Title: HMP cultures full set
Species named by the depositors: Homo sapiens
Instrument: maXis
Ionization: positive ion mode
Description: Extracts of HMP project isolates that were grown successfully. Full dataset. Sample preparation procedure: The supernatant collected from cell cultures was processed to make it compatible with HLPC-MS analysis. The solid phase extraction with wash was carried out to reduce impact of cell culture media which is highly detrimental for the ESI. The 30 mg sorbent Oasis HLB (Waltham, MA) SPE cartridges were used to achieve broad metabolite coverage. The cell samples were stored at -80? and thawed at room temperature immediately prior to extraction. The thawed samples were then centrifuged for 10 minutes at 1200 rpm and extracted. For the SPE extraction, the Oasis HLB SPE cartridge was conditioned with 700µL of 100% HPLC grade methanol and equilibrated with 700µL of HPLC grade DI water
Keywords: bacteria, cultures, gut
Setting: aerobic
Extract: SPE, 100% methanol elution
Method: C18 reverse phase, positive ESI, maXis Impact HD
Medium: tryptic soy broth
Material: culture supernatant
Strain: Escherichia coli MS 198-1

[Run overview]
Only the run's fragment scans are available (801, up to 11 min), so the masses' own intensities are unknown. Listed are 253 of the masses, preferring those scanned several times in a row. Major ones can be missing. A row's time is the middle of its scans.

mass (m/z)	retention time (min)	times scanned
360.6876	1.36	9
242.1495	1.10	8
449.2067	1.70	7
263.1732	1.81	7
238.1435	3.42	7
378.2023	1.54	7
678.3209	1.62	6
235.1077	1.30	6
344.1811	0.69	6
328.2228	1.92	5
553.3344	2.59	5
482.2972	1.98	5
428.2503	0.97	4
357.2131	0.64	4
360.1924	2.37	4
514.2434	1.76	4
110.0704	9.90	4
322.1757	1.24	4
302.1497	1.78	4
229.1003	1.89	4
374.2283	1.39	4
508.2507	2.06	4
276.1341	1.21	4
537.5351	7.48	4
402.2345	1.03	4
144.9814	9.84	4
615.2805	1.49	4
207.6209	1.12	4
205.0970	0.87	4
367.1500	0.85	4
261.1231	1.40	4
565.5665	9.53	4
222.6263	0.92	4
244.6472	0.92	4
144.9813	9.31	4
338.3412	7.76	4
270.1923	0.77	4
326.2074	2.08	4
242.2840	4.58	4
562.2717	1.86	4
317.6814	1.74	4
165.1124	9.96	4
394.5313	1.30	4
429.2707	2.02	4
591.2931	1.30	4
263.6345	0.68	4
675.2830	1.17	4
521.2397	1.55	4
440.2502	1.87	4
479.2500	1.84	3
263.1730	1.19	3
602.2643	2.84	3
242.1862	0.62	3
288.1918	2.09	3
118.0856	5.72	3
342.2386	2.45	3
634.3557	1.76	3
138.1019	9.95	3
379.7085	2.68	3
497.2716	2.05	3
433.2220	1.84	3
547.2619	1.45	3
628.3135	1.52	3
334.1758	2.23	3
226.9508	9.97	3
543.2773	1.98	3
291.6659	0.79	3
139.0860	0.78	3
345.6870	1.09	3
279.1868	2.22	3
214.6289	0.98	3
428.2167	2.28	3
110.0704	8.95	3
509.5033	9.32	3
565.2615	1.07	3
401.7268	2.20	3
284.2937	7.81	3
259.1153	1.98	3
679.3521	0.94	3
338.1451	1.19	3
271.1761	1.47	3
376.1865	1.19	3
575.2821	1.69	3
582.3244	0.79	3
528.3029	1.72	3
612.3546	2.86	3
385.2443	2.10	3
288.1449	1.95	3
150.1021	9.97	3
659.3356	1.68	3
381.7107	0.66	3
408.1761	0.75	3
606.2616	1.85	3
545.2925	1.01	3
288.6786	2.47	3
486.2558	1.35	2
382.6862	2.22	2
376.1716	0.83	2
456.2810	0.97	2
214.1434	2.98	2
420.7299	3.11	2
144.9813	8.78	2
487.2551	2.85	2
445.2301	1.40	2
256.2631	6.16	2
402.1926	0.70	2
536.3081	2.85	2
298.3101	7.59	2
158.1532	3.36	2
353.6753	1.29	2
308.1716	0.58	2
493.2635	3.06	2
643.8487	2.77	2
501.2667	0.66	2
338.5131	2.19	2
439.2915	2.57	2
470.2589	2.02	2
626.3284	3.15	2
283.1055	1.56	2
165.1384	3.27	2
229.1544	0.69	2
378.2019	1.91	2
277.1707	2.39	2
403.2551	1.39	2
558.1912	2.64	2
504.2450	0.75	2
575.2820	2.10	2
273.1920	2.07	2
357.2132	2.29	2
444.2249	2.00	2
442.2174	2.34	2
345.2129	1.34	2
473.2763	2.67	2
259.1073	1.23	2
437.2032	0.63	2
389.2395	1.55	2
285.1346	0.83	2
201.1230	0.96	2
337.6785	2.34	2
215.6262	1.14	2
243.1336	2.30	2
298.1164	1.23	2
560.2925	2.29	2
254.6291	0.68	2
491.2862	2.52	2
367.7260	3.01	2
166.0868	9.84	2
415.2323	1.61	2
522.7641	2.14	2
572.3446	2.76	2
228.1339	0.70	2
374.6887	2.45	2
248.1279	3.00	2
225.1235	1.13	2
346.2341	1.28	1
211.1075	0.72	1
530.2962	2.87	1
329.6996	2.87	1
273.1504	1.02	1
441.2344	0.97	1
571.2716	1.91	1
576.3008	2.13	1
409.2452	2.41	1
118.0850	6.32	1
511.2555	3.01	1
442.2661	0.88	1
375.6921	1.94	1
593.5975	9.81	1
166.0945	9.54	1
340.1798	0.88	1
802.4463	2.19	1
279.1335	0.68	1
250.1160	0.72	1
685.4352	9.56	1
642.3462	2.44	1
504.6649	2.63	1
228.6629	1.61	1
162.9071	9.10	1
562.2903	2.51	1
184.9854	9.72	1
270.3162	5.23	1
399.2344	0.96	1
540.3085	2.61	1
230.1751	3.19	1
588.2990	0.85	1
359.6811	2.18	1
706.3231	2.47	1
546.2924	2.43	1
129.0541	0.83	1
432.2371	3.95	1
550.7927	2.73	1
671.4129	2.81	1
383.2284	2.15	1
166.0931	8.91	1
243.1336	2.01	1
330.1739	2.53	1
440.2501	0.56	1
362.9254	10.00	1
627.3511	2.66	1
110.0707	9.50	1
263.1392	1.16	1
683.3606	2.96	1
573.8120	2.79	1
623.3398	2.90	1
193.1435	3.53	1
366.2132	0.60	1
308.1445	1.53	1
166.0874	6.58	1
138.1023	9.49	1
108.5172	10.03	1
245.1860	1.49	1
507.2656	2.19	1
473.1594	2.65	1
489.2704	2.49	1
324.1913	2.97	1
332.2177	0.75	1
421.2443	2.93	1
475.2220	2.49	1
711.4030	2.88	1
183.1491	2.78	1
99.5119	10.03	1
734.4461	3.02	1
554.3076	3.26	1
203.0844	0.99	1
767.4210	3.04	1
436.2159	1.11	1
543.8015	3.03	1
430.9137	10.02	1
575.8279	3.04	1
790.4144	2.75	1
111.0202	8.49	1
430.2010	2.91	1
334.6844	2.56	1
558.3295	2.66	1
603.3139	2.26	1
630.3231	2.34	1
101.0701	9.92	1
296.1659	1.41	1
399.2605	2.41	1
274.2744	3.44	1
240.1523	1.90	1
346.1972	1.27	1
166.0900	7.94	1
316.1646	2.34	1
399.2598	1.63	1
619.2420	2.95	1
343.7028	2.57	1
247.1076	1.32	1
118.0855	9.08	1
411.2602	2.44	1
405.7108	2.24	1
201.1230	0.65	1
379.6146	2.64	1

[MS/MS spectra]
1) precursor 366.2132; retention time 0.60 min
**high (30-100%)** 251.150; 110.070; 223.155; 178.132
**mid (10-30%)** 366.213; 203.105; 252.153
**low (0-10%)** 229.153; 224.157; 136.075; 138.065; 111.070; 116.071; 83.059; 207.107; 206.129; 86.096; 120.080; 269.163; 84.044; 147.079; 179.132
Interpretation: [M+H]+ of C17H27N5O4; a weak lead is CC(C)CC(N)C(=O)NC(Cc1cnc[nH]1)C(=O)N1CCCC1C(=O)O or something close to it. (p = 0.52).
Structure candidates for C17H27N5O4 [M+H]+, most likely first:
- CC(C)CC(N)C(=O)NC(Cc1cnc[nH]1)C(=O)N1CCCC1C(=O)O, p=39%
- CCC(C)C(N)C(=O)NC(Cc1cnc[nH]1)C(=O)N1CCCC1C(=O)O, p=17%
- something else, p=44%
Peak assignments:
- 110.070 C5H8N3+
- 116.071 C5H10NO2+
- 136.075 C8H10NO+
- 138.065 C6H8N3O+
- 178.132 C10H16N3+
- 223.155 C11H19N4O+
- 251.150 C12H19N4O2+
- 366.213 C17H28N5O4+ precursor

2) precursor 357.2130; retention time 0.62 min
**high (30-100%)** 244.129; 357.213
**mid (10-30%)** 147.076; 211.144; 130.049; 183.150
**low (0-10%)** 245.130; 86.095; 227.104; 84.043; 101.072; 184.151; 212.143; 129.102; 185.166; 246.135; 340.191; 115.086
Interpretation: [M+H]+ of C16H28N4O5; a weak lead is Ile-Pro-Gln, CCC(C)C(N)C(=O)N1CCCC1C(=O)NC(CCC(N)=O)C(=O)O or something close to it. (p = 0.52).
Structure candidates for C16H28N4O5 [M+H]+, most likely first:
- Ile-Pro-Gln, CCC(C)C(N)C(=O)N1CCCC1C(=O)NC(CCC(N)=O)C(=O)O, p=26%
- Leu-Pro-Gln, CC(C)CC(N)C(=O)N1CCCC1C(=O)NC(CCC(N)=O)C(=O)O, p=15%
- something else, p=59%
Peak assignments:
- 86.095 C5H12N+
- 130.049 C5H8NO3+
- 147.076 C5H11N2O3+
- 183.150 C10H19N2O+
- 211.144 C11H19N2O2+
- 244.129 C10H18N3O4+
- 357.213 C16H29N4O5+ precursor

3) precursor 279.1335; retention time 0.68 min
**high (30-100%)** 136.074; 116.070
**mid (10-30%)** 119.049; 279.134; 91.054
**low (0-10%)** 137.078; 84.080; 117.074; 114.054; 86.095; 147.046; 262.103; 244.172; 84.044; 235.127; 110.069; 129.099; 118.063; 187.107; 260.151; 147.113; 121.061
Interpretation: [M+H]+ of C14H18N2O4. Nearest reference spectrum tyrosyl-proline, NC(Cc1ccc(O)cc1)C(=O)N1CCCC1C(=O)O; the fit is partial, so an isomer is as likely.
Peak assignments:
- 84.044 C4H6NO+
- 84.080 C5H10N+
- 86.095 C5H12N+
- 91.054 C7H7+
- 114.054 C5H8NO2+
- 116.070 C5H10NO2+
- 119.049 C8H7O+
- 121.061 C3H9N2O3+
- 136.074 C8H10NO+
- 279.134 C14H19N2O4+ precursor

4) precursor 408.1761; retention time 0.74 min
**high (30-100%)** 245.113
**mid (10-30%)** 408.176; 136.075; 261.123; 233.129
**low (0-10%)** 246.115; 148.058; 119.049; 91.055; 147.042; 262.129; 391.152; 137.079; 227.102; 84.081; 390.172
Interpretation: [M+H]+ of C19H25N3O7; probably Tyr-Pro-Glu, NC(Cc1ccc(O)cc1)C(=O)N1CCCC1C(=O)NC(CCC(=O)O)C(=O)O or a near isomer. (p = 0.77).
Peak assignments:
- 136.075 C8H10NO+
- 233.129 C13H17N2O2+
- 245.113 C10H17N2O5+
- 261.123 C14H17N2O3+
- 408.176 C19H26N3O7+ precursor

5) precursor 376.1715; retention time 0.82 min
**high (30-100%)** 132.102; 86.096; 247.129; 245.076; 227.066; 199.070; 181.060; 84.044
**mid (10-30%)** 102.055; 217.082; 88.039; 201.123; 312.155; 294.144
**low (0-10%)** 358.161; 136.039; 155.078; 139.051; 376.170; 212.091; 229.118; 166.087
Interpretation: [M+H]+ of C15H25N3O8; a weak lead is Glu-Asp-Ile, CCC(C)C(NC(=O)C(CC(=O)O)NC(=O)C(N)CCC(=O)O)C(=O)O or something close to it. (p = 0.52). Likely class: Polypeptides.
Structure candidates for C15H25N3O8 [M+H]+, most likely first:
- Glu-Asp-Ile, CCC(C)C(NC(=O)C(CC(=O)O)NC(=O)C(N)CCC(=O)O)C(=O)O, p=28%
- Glu-Asp-Leu, CC(C)CC(NC(=O)C(CC(=O)O)NC(=O)C(N)CCC(=O)O)C(=O)O, p=5%
- something else, p=67%
Peak assignments:
- 84.044 C4H6NO+
- 86.096 C5H12N+
- 88.039 C3H6NO2+
- 102.055 C4H8NO2+
- 132.102 C6H14NO2+
- 136.039 C7H6NO2+
- 181.060 C8H9N2O3+
- 199.070 C8H11N2O4+
- 201.123 C9H17N2O3+
- 212.091 C10H14NO4+
- 217.082 C8H13N2O5+
- 227.066 C9H11N2O5+
- 229.118 C10H17N2O4+
- 245.076 C9H13N2O6+
- 247.129 C10H19N2O5+
- 294.144 C14H20N3O4+
- 312.155 C14H22N3O5+ loss of CH2O2 + H2O
- 358.161 C15H24N3O7+ loss of H2O
- 376.170 C15H26N3O8+ precursor

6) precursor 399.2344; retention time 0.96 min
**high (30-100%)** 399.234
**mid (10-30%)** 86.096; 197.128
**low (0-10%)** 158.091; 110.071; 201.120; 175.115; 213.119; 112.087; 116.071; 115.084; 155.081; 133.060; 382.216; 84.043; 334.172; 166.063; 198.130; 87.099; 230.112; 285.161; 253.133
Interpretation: [M+H]+ of C17H30N6O5; a weak lead is Pyroglutamylisoleucylarginine, CCC(C)C(NC(=O)C1CCC(=O)N1)C(=O)NC(CCCN=C(N)N)C(=O)O or something close to it. (p = 0.57).
Peak assignments:
- 86.096 C5H12N+
- 110.071 C5H8N3+
- 112.087 C5H10N3+
- 116.071 C5H10NO2+
- 133.060 C4H9N2O3+
- 155.081 C7H11N2O2+
- 158.091 C6H12N3O2+
- 166.063 C9H10O3+•
- 197.128 C10H17N2O2+
- 213.119 C5H17N4O5+
- 334.172 C15H22N6O3+•
- 399.234 C17H31N6O5+ precursor

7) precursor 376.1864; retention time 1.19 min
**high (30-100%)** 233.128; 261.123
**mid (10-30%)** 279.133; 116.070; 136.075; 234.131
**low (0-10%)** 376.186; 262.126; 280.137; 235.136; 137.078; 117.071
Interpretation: [M+H]+ of C19H25N3O5; probably Pro-Tyr-Pro, O=C(NC(Cc1ccc(O)cc1)C(=O)N1CCCC1C(=O)O)C1CCCN1 or a near isomer. (p = 0.74).
Peak assignments:
- 116.070 C5H10NO2+
- 136.075 C8H10NO+
- 233.128 C13H17N2O2+
- 261.123 C14H17N2O3+
- 279.133 C14H19N2O4+ loss of C5H7NO
- 376.186 C19H26N3O5+ precursor

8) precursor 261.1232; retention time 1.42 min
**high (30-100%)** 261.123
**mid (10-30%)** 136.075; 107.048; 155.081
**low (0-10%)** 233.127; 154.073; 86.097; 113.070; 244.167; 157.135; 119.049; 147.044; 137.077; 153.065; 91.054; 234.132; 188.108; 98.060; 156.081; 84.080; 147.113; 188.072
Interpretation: Level 3: C14H16N2O3 | [M+H]+ | cyclo(tyrosyl-prolyl) or isomer | O=C1C(Cc2ccc(O)cc2)N=C(O)C2CCCN12.
Peak assignments:
- 91.054 C7H7+
- 98.060 C5H8NO+
- 107.048 C7H7O+
- 113.070 C5H9N2O+
- 119.049 C8H7O+
- 136.075 C8H10NO+
- 147.044 C9H7O2+
- 153.065 C7H9N2O2+
- 154.073 C7H10N2O2+•
- 155.081 C7H11N2O2+
- 188.108 C12H14NO+ loss of C2H3NO2
- 233.127 C13H17N2O2+ loss of CO
- 261.123 C14H17N2O3+ precursor

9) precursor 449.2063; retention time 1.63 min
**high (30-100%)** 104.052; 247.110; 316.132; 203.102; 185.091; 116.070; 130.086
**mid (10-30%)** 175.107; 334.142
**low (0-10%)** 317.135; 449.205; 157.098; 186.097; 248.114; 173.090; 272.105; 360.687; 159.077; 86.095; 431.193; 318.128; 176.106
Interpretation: [M+H]+ of C18H32N4O7S; probably CSCCC(NC(=O)C(NC(=O)C(N)C(C)O)C(C)O)C(=O)N1CCCC1C(=O)O or a near isomer. (p = 0.78). Likely class: Carboxylic acids and derivatives.
Peak assignments:
- 86.095 C5H12N+
- 104.052 C4H10NS+
- 116.070 C5H10NO2+
- 130.086 C6H12NO2+
- 157.098 C7H13N2O2+
- 159.077 C6H11N2O3+
- 175.107 C7H15N2O3+
- 185.091 C8H13N2O3+
- 203.102 C8H15N2O4+
- 247.110 C10H19N2O3S+
- 272.105 C11H18N3O3S+
- 316.132 C13H22N3O4S+
- 334.142 C13H24N3O5S+
- 431.193 C18H31N4O6S+ loss of H2O
- 449.205 C18H33N4O7S+ precursor

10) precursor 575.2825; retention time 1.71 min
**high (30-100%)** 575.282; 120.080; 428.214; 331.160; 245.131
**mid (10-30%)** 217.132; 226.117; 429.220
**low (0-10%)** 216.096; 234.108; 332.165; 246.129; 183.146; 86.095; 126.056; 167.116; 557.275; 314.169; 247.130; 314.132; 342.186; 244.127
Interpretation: [M+H]+ of C27H38N6O8; probably NC(=O)CCC(NC(=O)C1CCCN1C(=O)C1CCCN1C(=O)C(N)Cc1ccccc1)C(=O)NC(CO)C(=O)O or a near isomer. (p = 0.74).
Peak assignments:
- 86.095 C5H12N+
- 120.080 C8H10N+
- 167.116 C7H13N5+•
- 216.096 C8H14N3O4+
- 217.132 C13H17N2O+
- 226.117 C10H16N3O3+
- 234.108 C8H16N3O5+
- 245.131 C19H17+
- 314.169 C14H24N3O5+
- 331.160 C13H23N4O6+
- 575.282 C27H39N6O8+ precursor

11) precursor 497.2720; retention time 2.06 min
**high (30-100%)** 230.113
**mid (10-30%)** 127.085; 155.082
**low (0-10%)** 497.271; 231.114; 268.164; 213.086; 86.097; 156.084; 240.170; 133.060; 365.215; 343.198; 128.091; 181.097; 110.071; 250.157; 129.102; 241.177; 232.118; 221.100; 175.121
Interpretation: [M+H]+ of C22H36N6O7; a weak lead is CCC(C)C(NC(=O)C1CCCN1C(=O)CN)C(=O)N1CCCC1C(=O)NC(CC(N)=O)C(=O)O or something close to it. (p = 0.52).
Peak assignments:
- 127.085 C6H11N2O+
- 155.082 C7H11N2O2+
- 213.086 C9H13N2O4+
- 230.113 C9H16N3O4+
- 268.164 C13H22N3O3+
- 497.271 C22H37N6O7+ precursor

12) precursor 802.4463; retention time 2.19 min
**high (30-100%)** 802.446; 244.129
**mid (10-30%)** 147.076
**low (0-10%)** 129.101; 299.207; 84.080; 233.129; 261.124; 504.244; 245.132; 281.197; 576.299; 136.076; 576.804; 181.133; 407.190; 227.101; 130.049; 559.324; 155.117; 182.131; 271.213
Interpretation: [M+H]+ of C38H59N9O10; a weak lead is CC(NC(=O)C(N)CCCCN)C(=O)NC(C(=O)N1CCCC1C(=O)NC(Cc1ccc(O)cc1)C(=O)N1CCCC1C(=O)NC(CCC(N)=O)C(=O)O)C(C)C or something close to it. (p = 0.56).
Peak assignments:
- 84.080 C5H10N+
- 129.101 C6H13N2O+
- 130.049 C5H8NO3+
- 136.076 C8H10NO+
- 147.076 C5H11N2O3+
- 155.117 C8H15N2O+
- 181.133 C10H17N2O+
- 227.101 C10H15N2O4+
- 233.129 C13H17N2O2+
- 271.213 C13H27N4O2+
- 281.197 C14H25N4O2+
- 299.207 C14H27N4O3+
- 802.446 C38H60N9O10+ precursor

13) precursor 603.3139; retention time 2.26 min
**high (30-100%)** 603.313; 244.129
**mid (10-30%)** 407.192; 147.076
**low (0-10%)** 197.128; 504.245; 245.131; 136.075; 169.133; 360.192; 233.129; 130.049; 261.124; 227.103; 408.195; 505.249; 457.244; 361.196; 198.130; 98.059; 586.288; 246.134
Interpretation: [M+H]+ of C29H42N6O8; probably CC(C)C(N)C(=O)N1CCCC1C(=O)NC(Cc1ccc(O)cc1)C(=O)N1CCCC1C(=O)NC(CCC(N)=O)C(=O)O or a near isomer. (p = 0.77). Likely class: Polypeptides.
Peak assignments:
- 130.049 C5H8NO3+
- 136.075 C8H10NO+
- 147.076 C5H11N2O3+
- 169.133 C9H17N2O+
- 197.128 C10H17N2O2+
- 233.129 C13H17N2O2+
- 244.129 C10H18N3O4+
- 504.245 C24H34N5O7+ loss of C5H9NO
- 603.313 C29H43N6O8+ precursor

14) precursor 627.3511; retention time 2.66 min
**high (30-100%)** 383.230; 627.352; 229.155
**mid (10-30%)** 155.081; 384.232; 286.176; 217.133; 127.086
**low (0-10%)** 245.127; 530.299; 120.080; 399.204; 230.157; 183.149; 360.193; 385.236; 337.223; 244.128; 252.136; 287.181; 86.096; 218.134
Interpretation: [M+H]+ of C32H46N6O7; probably Isoleucine, L-prolyl-phenylalanyl-prolylglycyl-prolyl-, CCC(C)C(NC(=O)C1CCCN1C(=O)CNC(=O)C1CCCN1C(=O)C(Cc1ccccc1)NC(=O)C1CCCN1)C(=O)O or a near isomer. (p = 0.71).
Peak assignments:
- 120.080 C8H10N+
- 127.086 C6H11N2O+
- 155.081 C7H11N2O2+
- 183.149 C10H19N2O+
- 217.133 C13H17N2O+
- 229.155 C11H21N2O3+
- 245.127 C14H17N2O2+
- 286.176 C13H24N3O4+
- 399.204 C21H27N4O4+
- 627.352 C32H47N6O7+ precursor

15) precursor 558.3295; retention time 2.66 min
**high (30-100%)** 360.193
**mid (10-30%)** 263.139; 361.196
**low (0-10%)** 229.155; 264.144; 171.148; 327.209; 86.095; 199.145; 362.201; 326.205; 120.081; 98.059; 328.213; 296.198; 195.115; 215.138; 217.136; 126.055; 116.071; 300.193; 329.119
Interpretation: [M+H]+ of C29H43N5O6; probably CC(C)C(N)C(=O)NC(C(=O)N1CCCC1C(=O)N1CCCC1C(=O)NC(Cc1ccccc1)C(=O)O)C(C)C or a near isomer. (p = 0.77).
Peak assignments:
- 229.155 C11H21N2O3+
- 263.139 C14H19N2O3+
- 360.193 C19H26N3O4+

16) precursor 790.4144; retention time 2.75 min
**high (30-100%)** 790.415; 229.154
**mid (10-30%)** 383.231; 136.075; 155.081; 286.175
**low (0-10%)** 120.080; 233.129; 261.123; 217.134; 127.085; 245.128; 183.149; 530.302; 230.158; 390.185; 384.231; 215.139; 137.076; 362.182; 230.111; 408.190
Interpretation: [M+H]+ of C41H55N7O9; probably CCC(C)C(NC(=O)C1CCCN1C(=O)CNC(=O)C1CCCN1C(=O)C(Cc1ccccc1)NC(=O)C1CCCN1C(=O)C(N)Cc1ccc(O)cc1)C(=O)O or a near isomer. (p = 0.71).
Peak assignments:
- 120.080 C8H10N+
- 127.085 C6H11N2O+
- 136.075 C8H10NO+
- 155.081 C7H11N2O2+
- 183.149 C10H19N2O+
- 215.139 C10H19N2O3+
- 217.134 C13H17N2O+
- 229.154 C11H21N2O3+
- 233.129 C13H17N2O2+
- 245.128 C14H17N2O2+
- 261.123 C14H17N2O3+
- 790.415 C41H56N7O9+ precursor

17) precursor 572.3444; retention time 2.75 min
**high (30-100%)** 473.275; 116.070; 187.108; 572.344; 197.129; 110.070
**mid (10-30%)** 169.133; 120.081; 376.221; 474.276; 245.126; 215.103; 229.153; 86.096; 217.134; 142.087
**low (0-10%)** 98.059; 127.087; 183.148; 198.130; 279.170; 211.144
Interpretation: [M+H]+ of C30H45N5O6; a weak lead is CC(C)CC(NC(=O)C(Cc1ccccc1)NC(=O)C1CCCN1C(=O)C1CCCN1C(=O)C(N)C(C)C)C(=O)O or something close to it. (p = 0.51).
Structure candidates for C30H45N5O6 [M+H]+, most likely first:
- CC(C)CC(NC(=O)C(Cc1ccccc1)NC(=O)C1CCCN1C(=O)C1CCCN1C(=O)C(N)C(C)C)C(=O)O, p=18%
- CCC(C)C(NC(=O)C(Cc1ccccc1)NC(=O)C1CCCN1C(=O)C1CCCN1C(=O)C(N)C(C)C)C(=O)O (in silico), p=3%
- something else, p=79%
Peak assignments:
- 86.096 C5H12N+
- 98.059 C5H8NO+
- 110.070 C5H8N3+
- 116.070 C5H10NO2+
- 120.081 C8H10N+
- 127.087 C6H11N2O+
- 142.087 C7H12NO2+
- 169.133 C9H17N2O+
- 183.148 C10H19N2O+
- 187.108 C8H15N2O3+
- 197.129 C10H17N2O2+
- 211.144 C11H19N2O2+
- 215.103 C9H15N2O4+
- 217.134 C13H17N2O+
- 229.153 C11H21N2O3+
- 279.170 C15H23N2O3+
- 473.275 C25H37N4O5+ loss of C5H9NO
- 572.344 C30H46N5O6+ precursor

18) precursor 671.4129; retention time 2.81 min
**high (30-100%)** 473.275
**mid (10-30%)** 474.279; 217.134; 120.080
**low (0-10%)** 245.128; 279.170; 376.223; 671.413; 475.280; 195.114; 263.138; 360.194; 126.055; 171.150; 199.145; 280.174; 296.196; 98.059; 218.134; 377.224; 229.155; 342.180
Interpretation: [M+H]+ of C35H54N6O7; a weak lead is CC(C)CC(NC(=O)C(Cc1ccccc1)NC(=O)C1CCCN1C(=O)C1CCCN1C(=O)C(NC(=O)C(N)C(C)C)C(C)C)C(=O)O or something close to it. (p = 0.58).
Peak assignments:
- 120.080 C8H10N+
- 217.134 C13H17N2O+
- 245.128 C14H17N2O2+
- 279.170 C15H23N2O3+
- 376.223 C20H30N3O4+
- 473.275 C25H37N4O5+
- 671.413 C35H55N6O7+ precursor

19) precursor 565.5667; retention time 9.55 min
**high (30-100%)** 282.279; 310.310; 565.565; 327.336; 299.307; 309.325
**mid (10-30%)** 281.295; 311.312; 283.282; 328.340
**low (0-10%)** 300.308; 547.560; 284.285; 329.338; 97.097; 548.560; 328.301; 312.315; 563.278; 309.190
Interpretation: [M+H]+ of C36H72N2O2; probably N-[2-(hexadecanoylamino)ethyl]octadecanamide, CCCCCCCCCCCCCCCCCC(=O)NCCNC(=O)CCCCCCCCCCCCCCC or a near isomer. (p = 0.73).
Peak assignments:
- 281.295 C18H37N2+
- 282.279 C18H36NO+
- 299.307 C18H39N2O+
- 309.325 C20H41N2+
- 310.310 C20H40NO+
- 327.336 C20H43N2O+
- 565.565 C36H73N2O2+ precursor

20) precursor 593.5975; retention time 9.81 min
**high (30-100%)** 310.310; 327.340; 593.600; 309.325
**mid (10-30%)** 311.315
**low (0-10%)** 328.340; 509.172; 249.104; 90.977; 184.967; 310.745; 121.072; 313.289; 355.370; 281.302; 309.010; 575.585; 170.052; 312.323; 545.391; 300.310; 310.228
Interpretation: [M+H]+ of C38H76N2O2; a weak lead is CCCCCCCCCCCCCCCCCC(=O)NCCNC(=O)CCCCCCCCCCCCCCCCC or something close to it. (p = 0.61). Likely class: Fatty Acyls. A better scan would help confirm this.
Peak assignments:
- 309.325 C20H41N2+
- 310.310 C20H40NO+
- 593.600 C38H77N2O2+ precursor

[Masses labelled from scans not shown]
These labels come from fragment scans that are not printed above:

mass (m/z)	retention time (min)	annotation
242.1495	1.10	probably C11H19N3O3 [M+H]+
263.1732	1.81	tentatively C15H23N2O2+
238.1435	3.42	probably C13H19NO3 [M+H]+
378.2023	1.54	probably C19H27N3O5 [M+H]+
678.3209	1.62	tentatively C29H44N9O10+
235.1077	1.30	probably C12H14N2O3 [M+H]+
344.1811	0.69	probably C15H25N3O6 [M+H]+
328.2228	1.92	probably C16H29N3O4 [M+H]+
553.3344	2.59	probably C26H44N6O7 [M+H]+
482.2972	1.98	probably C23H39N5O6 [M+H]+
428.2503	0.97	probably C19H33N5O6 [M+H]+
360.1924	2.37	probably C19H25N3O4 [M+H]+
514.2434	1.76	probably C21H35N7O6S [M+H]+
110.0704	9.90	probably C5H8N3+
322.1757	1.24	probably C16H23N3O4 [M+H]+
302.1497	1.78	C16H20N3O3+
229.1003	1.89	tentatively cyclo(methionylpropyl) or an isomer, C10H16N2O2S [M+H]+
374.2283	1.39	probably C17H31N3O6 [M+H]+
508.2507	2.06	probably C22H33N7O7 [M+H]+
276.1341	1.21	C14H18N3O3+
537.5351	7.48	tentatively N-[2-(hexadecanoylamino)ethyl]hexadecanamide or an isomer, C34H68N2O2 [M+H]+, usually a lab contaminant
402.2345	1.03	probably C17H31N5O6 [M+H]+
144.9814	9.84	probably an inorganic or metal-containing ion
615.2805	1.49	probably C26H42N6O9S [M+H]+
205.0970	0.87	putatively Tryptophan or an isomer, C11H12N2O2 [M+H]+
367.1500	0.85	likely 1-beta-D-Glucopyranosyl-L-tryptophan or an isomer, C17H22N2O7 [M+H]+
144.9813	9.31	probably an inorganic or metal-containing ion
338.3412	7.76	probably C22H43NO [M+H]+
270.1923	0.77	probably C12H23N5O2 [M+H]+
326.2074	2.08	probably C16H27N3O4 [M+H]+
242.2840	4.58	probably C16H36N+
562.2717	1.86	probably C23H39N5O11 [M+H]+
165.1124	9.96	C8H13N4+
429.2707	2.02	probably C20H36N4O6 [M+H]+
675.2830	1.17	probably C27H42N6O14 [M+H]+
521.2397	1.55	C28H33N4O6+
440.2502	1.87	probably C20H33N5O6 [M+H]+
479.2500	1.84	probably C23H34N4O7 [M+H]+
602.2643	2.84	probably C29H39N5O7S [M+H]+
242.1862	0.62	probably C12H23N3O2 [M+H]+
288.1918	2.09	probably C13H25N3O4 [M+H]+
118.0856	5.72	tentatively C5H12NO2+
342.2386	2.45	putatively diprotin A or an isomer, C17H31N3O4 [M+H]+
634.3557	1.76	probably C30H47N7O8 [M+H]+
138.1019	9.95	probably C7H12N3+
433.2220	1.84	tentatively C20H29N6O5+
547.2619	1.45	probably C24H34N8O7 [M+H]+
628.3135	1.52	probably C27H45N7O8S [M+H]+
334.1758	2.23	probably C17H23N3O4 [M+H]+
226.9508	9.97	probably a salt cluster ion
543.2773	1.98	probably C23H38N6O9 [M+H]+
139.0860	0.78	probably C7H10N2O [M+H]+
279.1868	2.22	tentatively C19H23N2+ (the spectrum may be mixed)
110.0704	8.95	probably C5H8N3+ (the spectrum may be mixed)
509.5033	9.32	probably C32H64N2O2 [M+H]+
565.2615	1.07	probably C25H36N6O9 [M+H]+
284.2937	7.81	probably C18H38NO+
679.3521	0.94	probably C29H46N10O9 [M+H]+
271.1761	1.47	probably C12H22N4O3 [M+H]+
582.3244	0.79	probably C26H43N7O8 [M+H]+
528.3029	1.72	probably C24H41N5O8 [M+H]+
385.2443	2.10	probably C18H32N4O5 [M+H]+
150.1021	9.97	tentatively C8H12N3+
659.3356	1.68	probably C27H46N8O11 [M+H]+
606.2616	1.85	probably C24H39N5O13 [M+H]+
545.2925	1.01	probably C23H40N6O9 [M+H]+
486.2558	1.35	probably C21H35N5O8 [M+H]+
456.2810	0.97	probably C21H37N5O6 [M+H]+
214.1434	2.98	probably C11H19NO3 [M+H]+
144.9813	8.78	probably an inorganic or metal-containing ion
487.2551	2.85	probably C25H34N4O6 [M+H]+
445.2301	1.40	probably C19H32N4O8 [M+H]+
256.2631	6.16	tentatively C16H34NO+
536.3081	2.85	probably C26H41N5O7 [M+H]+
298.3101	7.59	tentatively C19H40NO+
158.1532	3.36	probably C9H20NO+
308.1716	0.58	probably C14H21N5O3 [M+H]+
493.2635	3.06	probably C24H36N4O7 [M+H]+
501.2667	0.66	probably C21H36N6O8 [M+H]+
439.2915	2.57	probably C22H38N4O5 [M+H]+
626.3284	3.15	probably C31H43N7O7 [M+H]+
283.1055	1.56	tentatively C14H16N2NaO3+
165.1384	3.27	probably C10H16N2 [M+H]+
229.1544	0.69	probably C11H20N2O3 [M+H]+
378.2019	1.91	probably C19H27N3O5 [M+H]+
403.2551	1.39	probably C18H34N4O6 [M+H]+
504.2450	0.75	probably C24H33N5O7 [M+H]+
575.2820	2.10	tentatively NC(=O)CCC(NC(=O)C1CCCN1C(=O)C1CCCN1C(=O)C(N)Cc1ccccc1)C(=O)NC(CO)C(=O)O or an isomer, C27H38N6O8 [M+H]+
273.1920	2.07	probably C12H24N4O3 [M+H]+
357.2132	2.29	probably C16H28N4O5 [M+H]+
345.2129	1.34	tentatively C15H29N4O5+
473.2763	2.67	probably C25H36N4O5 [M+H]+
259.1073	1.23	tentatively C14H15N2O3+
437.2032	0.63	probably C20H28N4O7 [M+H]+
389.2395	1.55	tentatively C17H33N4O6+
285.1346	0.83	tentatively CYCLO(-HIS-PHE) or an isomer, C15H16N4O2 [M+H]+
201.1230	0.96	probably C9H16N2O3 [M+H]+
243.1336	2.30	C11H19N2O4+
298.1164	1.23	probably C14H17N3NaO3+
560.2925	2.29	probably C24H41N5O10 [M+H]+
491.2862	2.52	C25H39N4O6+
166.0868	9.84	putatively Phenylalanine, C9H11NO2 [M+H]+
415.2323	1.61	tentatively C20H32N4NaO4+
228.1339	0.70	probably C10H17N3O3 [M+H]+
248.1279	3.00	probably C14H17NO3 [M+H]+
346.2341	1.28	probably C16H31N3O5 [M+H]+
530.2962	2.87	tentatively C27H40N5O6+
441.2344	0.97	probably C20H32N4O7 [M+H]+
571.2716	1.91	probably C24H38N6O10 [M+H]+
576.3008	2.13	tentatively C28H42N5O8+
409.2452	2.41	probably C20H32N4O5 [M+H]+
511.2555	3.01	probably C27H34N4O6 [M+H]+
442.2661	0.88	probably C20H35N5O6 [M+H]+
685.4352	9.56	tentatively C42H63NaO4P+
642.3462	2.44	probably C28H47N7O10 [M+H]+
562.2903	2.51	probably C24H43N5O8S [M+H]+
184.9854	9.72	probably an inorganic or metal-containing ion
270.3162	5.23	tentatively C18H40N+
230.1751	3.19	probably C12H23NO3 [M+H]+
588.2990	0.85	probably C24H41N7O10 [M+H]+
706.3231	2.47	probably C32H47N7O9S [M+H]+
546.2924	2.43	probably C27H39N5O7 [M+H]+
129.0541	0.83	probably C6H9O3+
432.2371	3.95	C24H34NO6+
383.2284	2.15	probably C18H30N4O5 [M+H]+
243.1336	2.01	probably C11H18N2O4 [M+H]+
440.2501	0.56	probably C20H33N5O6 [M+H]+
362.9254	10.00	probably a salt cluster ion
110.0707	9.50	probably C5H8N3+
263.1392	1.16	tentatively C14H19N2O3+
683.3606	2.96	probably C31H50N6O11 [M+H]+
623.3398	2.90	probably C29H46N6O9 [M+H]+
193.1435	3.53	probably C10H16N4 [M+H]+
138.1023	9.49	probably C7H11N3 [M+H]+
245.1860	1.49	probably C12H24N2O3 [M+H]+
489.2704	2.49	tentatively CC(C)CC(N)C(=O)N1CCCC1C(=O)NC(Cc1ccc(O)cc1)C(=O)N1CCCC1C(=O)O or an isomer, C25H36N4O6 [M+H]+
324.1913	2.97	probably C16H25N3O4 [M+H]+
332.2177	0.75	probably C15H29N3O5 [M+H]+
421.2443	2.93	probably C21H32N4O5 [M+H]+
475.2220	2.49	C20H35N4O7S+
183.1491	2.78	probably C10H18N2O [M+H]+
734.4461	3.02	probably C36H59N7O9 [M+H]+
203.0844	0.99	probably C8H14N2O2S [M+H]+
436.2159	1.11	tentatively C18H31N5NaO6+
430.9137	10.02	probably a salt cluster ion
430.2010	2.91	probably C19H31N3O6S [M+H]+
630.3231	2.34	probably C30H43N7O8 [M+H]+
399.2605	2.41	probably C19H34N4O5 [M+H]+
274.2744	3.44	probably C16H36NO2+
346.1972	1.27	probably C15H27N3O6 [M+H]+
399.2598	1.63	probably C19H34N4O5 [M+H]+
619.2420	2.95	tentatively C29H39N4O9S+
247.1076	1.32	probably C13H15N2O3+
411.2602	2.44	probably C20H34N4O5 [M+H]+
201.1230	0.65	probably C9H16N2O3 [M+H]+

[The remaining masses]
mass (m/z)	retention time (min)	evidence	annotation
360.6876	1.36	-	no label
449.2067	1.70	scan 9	likely CSCCC(NC(=O)C(NC(=O)C(N)C(C)O)C(C)O)C(=O)N1CCCC1C(=O)O or an isomer, C18H32N4O7S [M+H]+
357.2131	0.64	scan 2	tentatively Ile-Pro-Gln or an isomer, C16H28N4O5 [M+H]+
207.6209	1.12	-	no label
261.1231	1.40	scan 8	tentatively cyclo(tyrosyl-prolyl) or an isomer, C14H16N2O3 [M+H]+
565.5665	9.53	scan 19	likely N-[2-(hexadecanoylamino)ethyl]octadecanamide or an isomer, C36H72N2O2 [M+H]+, usually a lab contaminant
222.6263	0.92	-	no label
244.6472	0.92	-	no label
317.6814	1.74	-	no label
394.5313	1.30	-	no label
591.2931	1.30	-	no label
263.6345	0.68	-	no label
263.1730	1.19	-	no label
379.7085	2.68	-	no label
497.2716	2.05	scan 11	tentatively CCC(C)C(NC(=O)C1CCCN1C(=O)CN)C(=O)N1CCCC1C(=O)NC(CC(N)=O)C(=O)O or an isomer, C22H36N6O7 [M+H]+
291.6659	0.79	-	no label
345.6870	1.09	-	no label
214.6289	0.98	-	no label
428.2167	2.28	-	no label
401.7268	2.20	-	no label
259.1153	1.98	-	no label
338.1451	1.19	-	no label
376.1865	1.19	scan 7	likely Pro-Tyr-Pro or an isomer, C19H25N3O5 [M+H]+
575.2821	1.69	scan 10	likely NC(=O)CCC(NC(=O)C1CCCN1C(=O)C1CCCN1C(=O)C(N)Cc1ccccc1)C(=O)NC(CO)C(=O)O or an isomer, C27H38N6O8 [M+H]+
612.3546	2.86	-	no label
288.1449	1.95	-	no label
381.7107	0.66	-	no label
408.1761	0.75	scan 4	likely Tyr-Pro-Glu or an isomer, C19H25N3O7 [M+H]+
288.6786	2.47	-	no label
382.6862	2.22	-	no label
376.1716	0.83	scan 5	tentatively Glu-Asp-Ile or an isomer, C15H25N3O8 [M+H]+
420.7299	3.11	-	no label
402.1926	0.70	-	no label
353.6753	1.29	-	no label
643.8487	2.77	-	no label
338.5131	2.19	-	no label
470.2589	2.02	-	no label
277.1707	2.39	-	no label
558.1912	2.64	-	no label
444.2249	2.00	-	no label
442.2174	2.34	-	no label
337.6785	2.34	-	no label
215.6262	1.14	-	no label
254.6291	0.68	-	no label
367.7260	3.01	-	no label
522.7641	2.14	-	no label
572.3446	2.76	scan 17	tentatively CC(C)CC(NC(=O)C(Cc1ccccc1)NC(=O)C1CCCN1C(=O)C1CCCN1C(=O)C(N)C(C)C)C(=O)O or an isomer, C30H45N5O6 [M+H]+
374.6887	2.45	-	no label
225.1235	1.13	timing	probably [M+H-NH3]+ of the molecule that gives 242.1495 (C11H19N3O3)
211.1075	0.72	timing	probably [M+H-NH3]+ of the molecule that gives 228.1339 (C10H17N3O3)
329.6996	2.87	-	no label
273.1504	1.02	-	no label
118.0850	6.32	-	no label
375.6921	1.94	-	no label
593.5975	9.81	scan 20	tentatively CCCCCCCCCCCCCCCCCC(=O)NCCNC(=O)CCCCCCCCCCCCCCCCC or an isomer, C38H76N2O2 [M+H]+, usually a lab contaminant
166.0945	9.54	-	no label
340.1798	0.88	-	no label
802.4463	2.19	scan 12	tentatively CC(NC(=O)C(N)CCCCN)C(=O)NC(C(=O)N1CCCC1C(=O)NC(Cc1ccc(O)cc1)C(=O)N1CCCC1C(=O)NC(CCC(N)=O)C(=O)O)C(C)C or an isomer, C38H59N9O10 [M+H]+
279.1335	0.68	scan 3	tentatively tyrosyl-proline or an isomer, C14H18N2O4 [M+H]+
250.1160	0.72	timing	probably [M+Na]+ of the molecule that gives 228.1339 (C10H17N3O3)
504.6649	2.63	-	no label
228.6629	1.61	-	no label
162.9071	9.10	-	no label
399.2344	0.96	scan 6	tentatively Pyroglutamylisoleucylarginine or an isomer, C17H30N6O5 [M+H]+
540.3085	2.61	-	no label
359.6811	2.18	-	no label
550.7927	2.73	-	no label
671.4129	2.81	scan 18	tentatively CC(C)CC(NC(=O)C(Cc1ccccc1)NC(=O)C1CCCN1C(=O)C1CCCN1C(=O)C(NC(=O)C(N)C(C)C)C(C)C)C(=O)O or an isomer, C35H54N6O7 [M+H]+
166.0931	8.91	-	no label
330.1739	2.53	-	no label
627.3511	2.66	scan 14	likely Isoleucine, L-prolyl-phenylalanyl-prolylglycyl-prolyl- or an isomer, C32H46N6O7 [M+H]+
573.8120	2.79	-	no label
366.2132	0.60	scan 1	tentatively CC(C)CC(N)C(=O)NC(Cc1cnc[nH]1)C(=O)N1CCCC1C(=O)O or an isomer, C17H27N5O4 [M+H]+
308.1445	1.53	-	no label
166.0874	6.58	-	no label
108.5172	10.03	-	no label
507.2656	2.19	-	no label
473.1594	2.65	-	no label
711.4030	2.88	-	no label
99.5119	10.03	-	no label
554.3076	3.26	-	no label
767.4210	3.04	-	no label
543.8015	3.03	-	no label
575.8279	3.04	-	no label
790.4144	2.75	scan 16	likely CCC(C)C(NC(=O)C1CCCN1C(=O)CNC(=O)C1CCCN1C(=O)C(Cc1ccccc1)NC(=O)C1CCCN1C(=O)C(N)Cc1ccc(O)cc1)C(=O)O or an isomer, C41H55N7O9 [M+H]+
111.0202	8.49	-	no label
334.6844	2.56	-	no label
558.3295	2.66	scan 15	likely CC(C)C(N)C(=O)NC(C(=O)N1CCCC1C(=O)N1CCCC1C(=O)NC(Cc1ccccc1)C(=O)O)C(C)C or an isomer, C29H43N5O6 [M+H]+
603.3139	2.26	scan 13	likely CC(C)C(N)C(=O)N1CCCC1C(=O)NC(Cc1ccc(O)cc1)C(=O)N1CCCC1C(=O)NC(CCC(N)=O)C(=O)O or an isomer, C29H42N6O8 [M+H]+
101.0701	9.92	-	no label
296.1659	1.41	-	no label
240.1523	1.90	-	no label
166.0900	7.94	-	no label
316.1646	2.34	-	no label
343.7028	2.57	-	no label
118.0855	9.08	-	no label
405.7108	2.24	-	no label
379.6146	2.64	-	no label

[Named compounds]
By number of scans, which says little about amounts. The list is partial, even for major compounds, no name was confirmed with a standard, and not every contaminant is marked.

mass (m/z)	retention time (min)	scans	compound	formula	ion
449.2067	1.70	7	likely CSCCC(NC(=O)C(NC(=O)C(N)C(C)O)C(C)O)C(=O)N1CCCC1C(=O)O or an isomer	C18H32N4O7S	[M+H]+
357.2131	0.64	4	tentatively Ile-Pro-Gln or an isomer	C16H28N4O5	[M+H]+
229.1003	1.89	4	tentatively cyclo(methionylpropyl) or an isomer	C10H16N2O2S	[M+H]+
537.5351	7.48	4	tentatively N-[2-(hexadecanoylamino)ethyl]hexadecanamide or an isomer, usually a lab contaminant	C34H68N2O2	[M+H]+
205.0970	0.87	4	putatively Tryptophan or an isomer	C11H12N2O2	[M+H]+
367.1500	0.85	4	likely 1-beta-D-Glucopyranosyl-L-tryptophan or an isomer	C17H22N2O7	[M+H]+
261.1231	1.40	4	tentatively cyclo(tyrosyl-prolyl) or an isomer	C14H16N2O3	[M+H]+
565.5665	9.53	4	likely N-[2-(hexadecanoylamino)ethyl]octadecanamide or an isomer, usually a lab contaminant	C36H72N2O2	[M+H]+
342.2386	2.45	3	putatively diprotin A or an isomer	C17H31N3O4	[M+H]+
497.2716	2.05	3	tentatively CCC(C)C(NC(=O)C1CCCN1C(=O)CN)C(=O)N1CCCC1C(=O)NC(CC(N)=O)C(=O)O or an isomer	C22H36N6O7	[M+H]+
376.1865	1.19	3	likely Pro-Tyr-Pro or an isomer	C19H25N3O5	[M+H]+
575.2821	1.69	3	likely NC(=O)CCC(NC(=O)C1CCCN1C(=O)C1CCCN1C(=O)C(N)Cc1ccccc1)C(=O)NC(CO)C(=O)O or an isomer	C27H38N6O8	[M+H]+
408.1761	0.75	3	likely Tyr-Pro-Glu or an isomer	C19H25N3O7	[M+H]+
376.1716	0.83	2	tentatively Glu-Asp-Ile or an isomer	C15H25N3O8	[M+H]+
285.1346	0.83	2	tentatively CYCLO(-HIS-PHE) or an isomer	C15H16N4O2	[M+H]+
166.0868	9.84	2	putatively Phenylalanine	C9H11NO2	[M+H]+
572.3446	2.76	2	tentatively CC(C)CC(NC(=O)C(Cc1ccccc1)NC(=O)C1CCCN1C(=O)C1CCCN1C(=O)C(N)C(C)C)C(=O)O or an isomer	C30H45N5O6	[M+H]+
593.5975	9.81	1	tentatively CCCCCCCCCCCCCCCCCC(=O)NCCNC(=O)CCCCCCCCCCCCCCCCC or an isomer, usually a lab contaminant	C38H76N2O2	[M+H]+
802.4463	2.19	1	tentatively CC(NC(=O)C(N)CCCCN)C(=O)NC(C(=O)N1CCCC1C(=O)NC(Cc1ccc(O)cc1)C(=O)N1CCCC1C(=O)NC(CCC(N)=O)C(=O)O)C(C)C or an isomer	C38H59N9O10	[M+H]+
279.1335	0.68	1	tentatively tyrosyl-proline or an isomer	C14H18N2O4	[M+H]+
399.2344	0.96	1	tentatively Pyroglutamylisoleucylarginine or an isomer	C17H30N6O5	[M+H]+
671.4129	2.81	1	tentatively CC(C)CC(NC(=O)C(Cc1ccccc1)NC(=O)C1CCCN1C(=O)C1CCCN1C(=O)C(NC(=O)C(N)C(C)C)C(C)C)C(=O)O or an isomer	C35H54N6O7	[M+H]+
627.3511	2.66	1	likely Isoleucine, L-prolyl-phenylalanyl-prolylglycyl-prolyl- or an isomer	C32H46N6O7	[M+H]+
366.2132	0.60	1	tentatively CC(C)CC(N)C(=O)NC(Cc1cnc[nH]1)C(=O)N1CCCC1C(=O)O or an isomer	C17H27N5O4	[M+H]+
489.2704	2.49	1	tentatively CC(C)CC(N)C(=O)N1CCCC1C(=O)NC(Cc1ccc(O)cc1)C(=O)N1CCCC1C(=O)O or an isomer	C25H36N4O6	[M+H]+
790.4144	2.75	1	likely CCC(C)C(NC(=O)C1CCCN1C(=O)CNC(=O)C1CCCN1C(=O)C(Cc1ccccc1)NC(=O)C1CCCN1C(=O)C(N)Cc1ccc(O)cc1)C(=O)O or an isomer	C41H55N7O9	[M+H]+
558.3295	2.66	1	likely CC(C)C(N)C(=O)NC(C(=O)N1CCCC1C(=O)N1CCCC1C(=O)NC(Cc1ccccc1)C(=O)O)C(C)C or an isomer	C29H43N5O6	[M+H]+
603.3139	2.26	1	likely CC(C)C(N)C(=O)N1CCCC1C(=O)NC(Cc1ccc(O)cc1)C(=O)N1CCCC1C(=O)NC(CCC(N)=O)C(=O)O or an isomer	C29H42N6O8	[M+H]+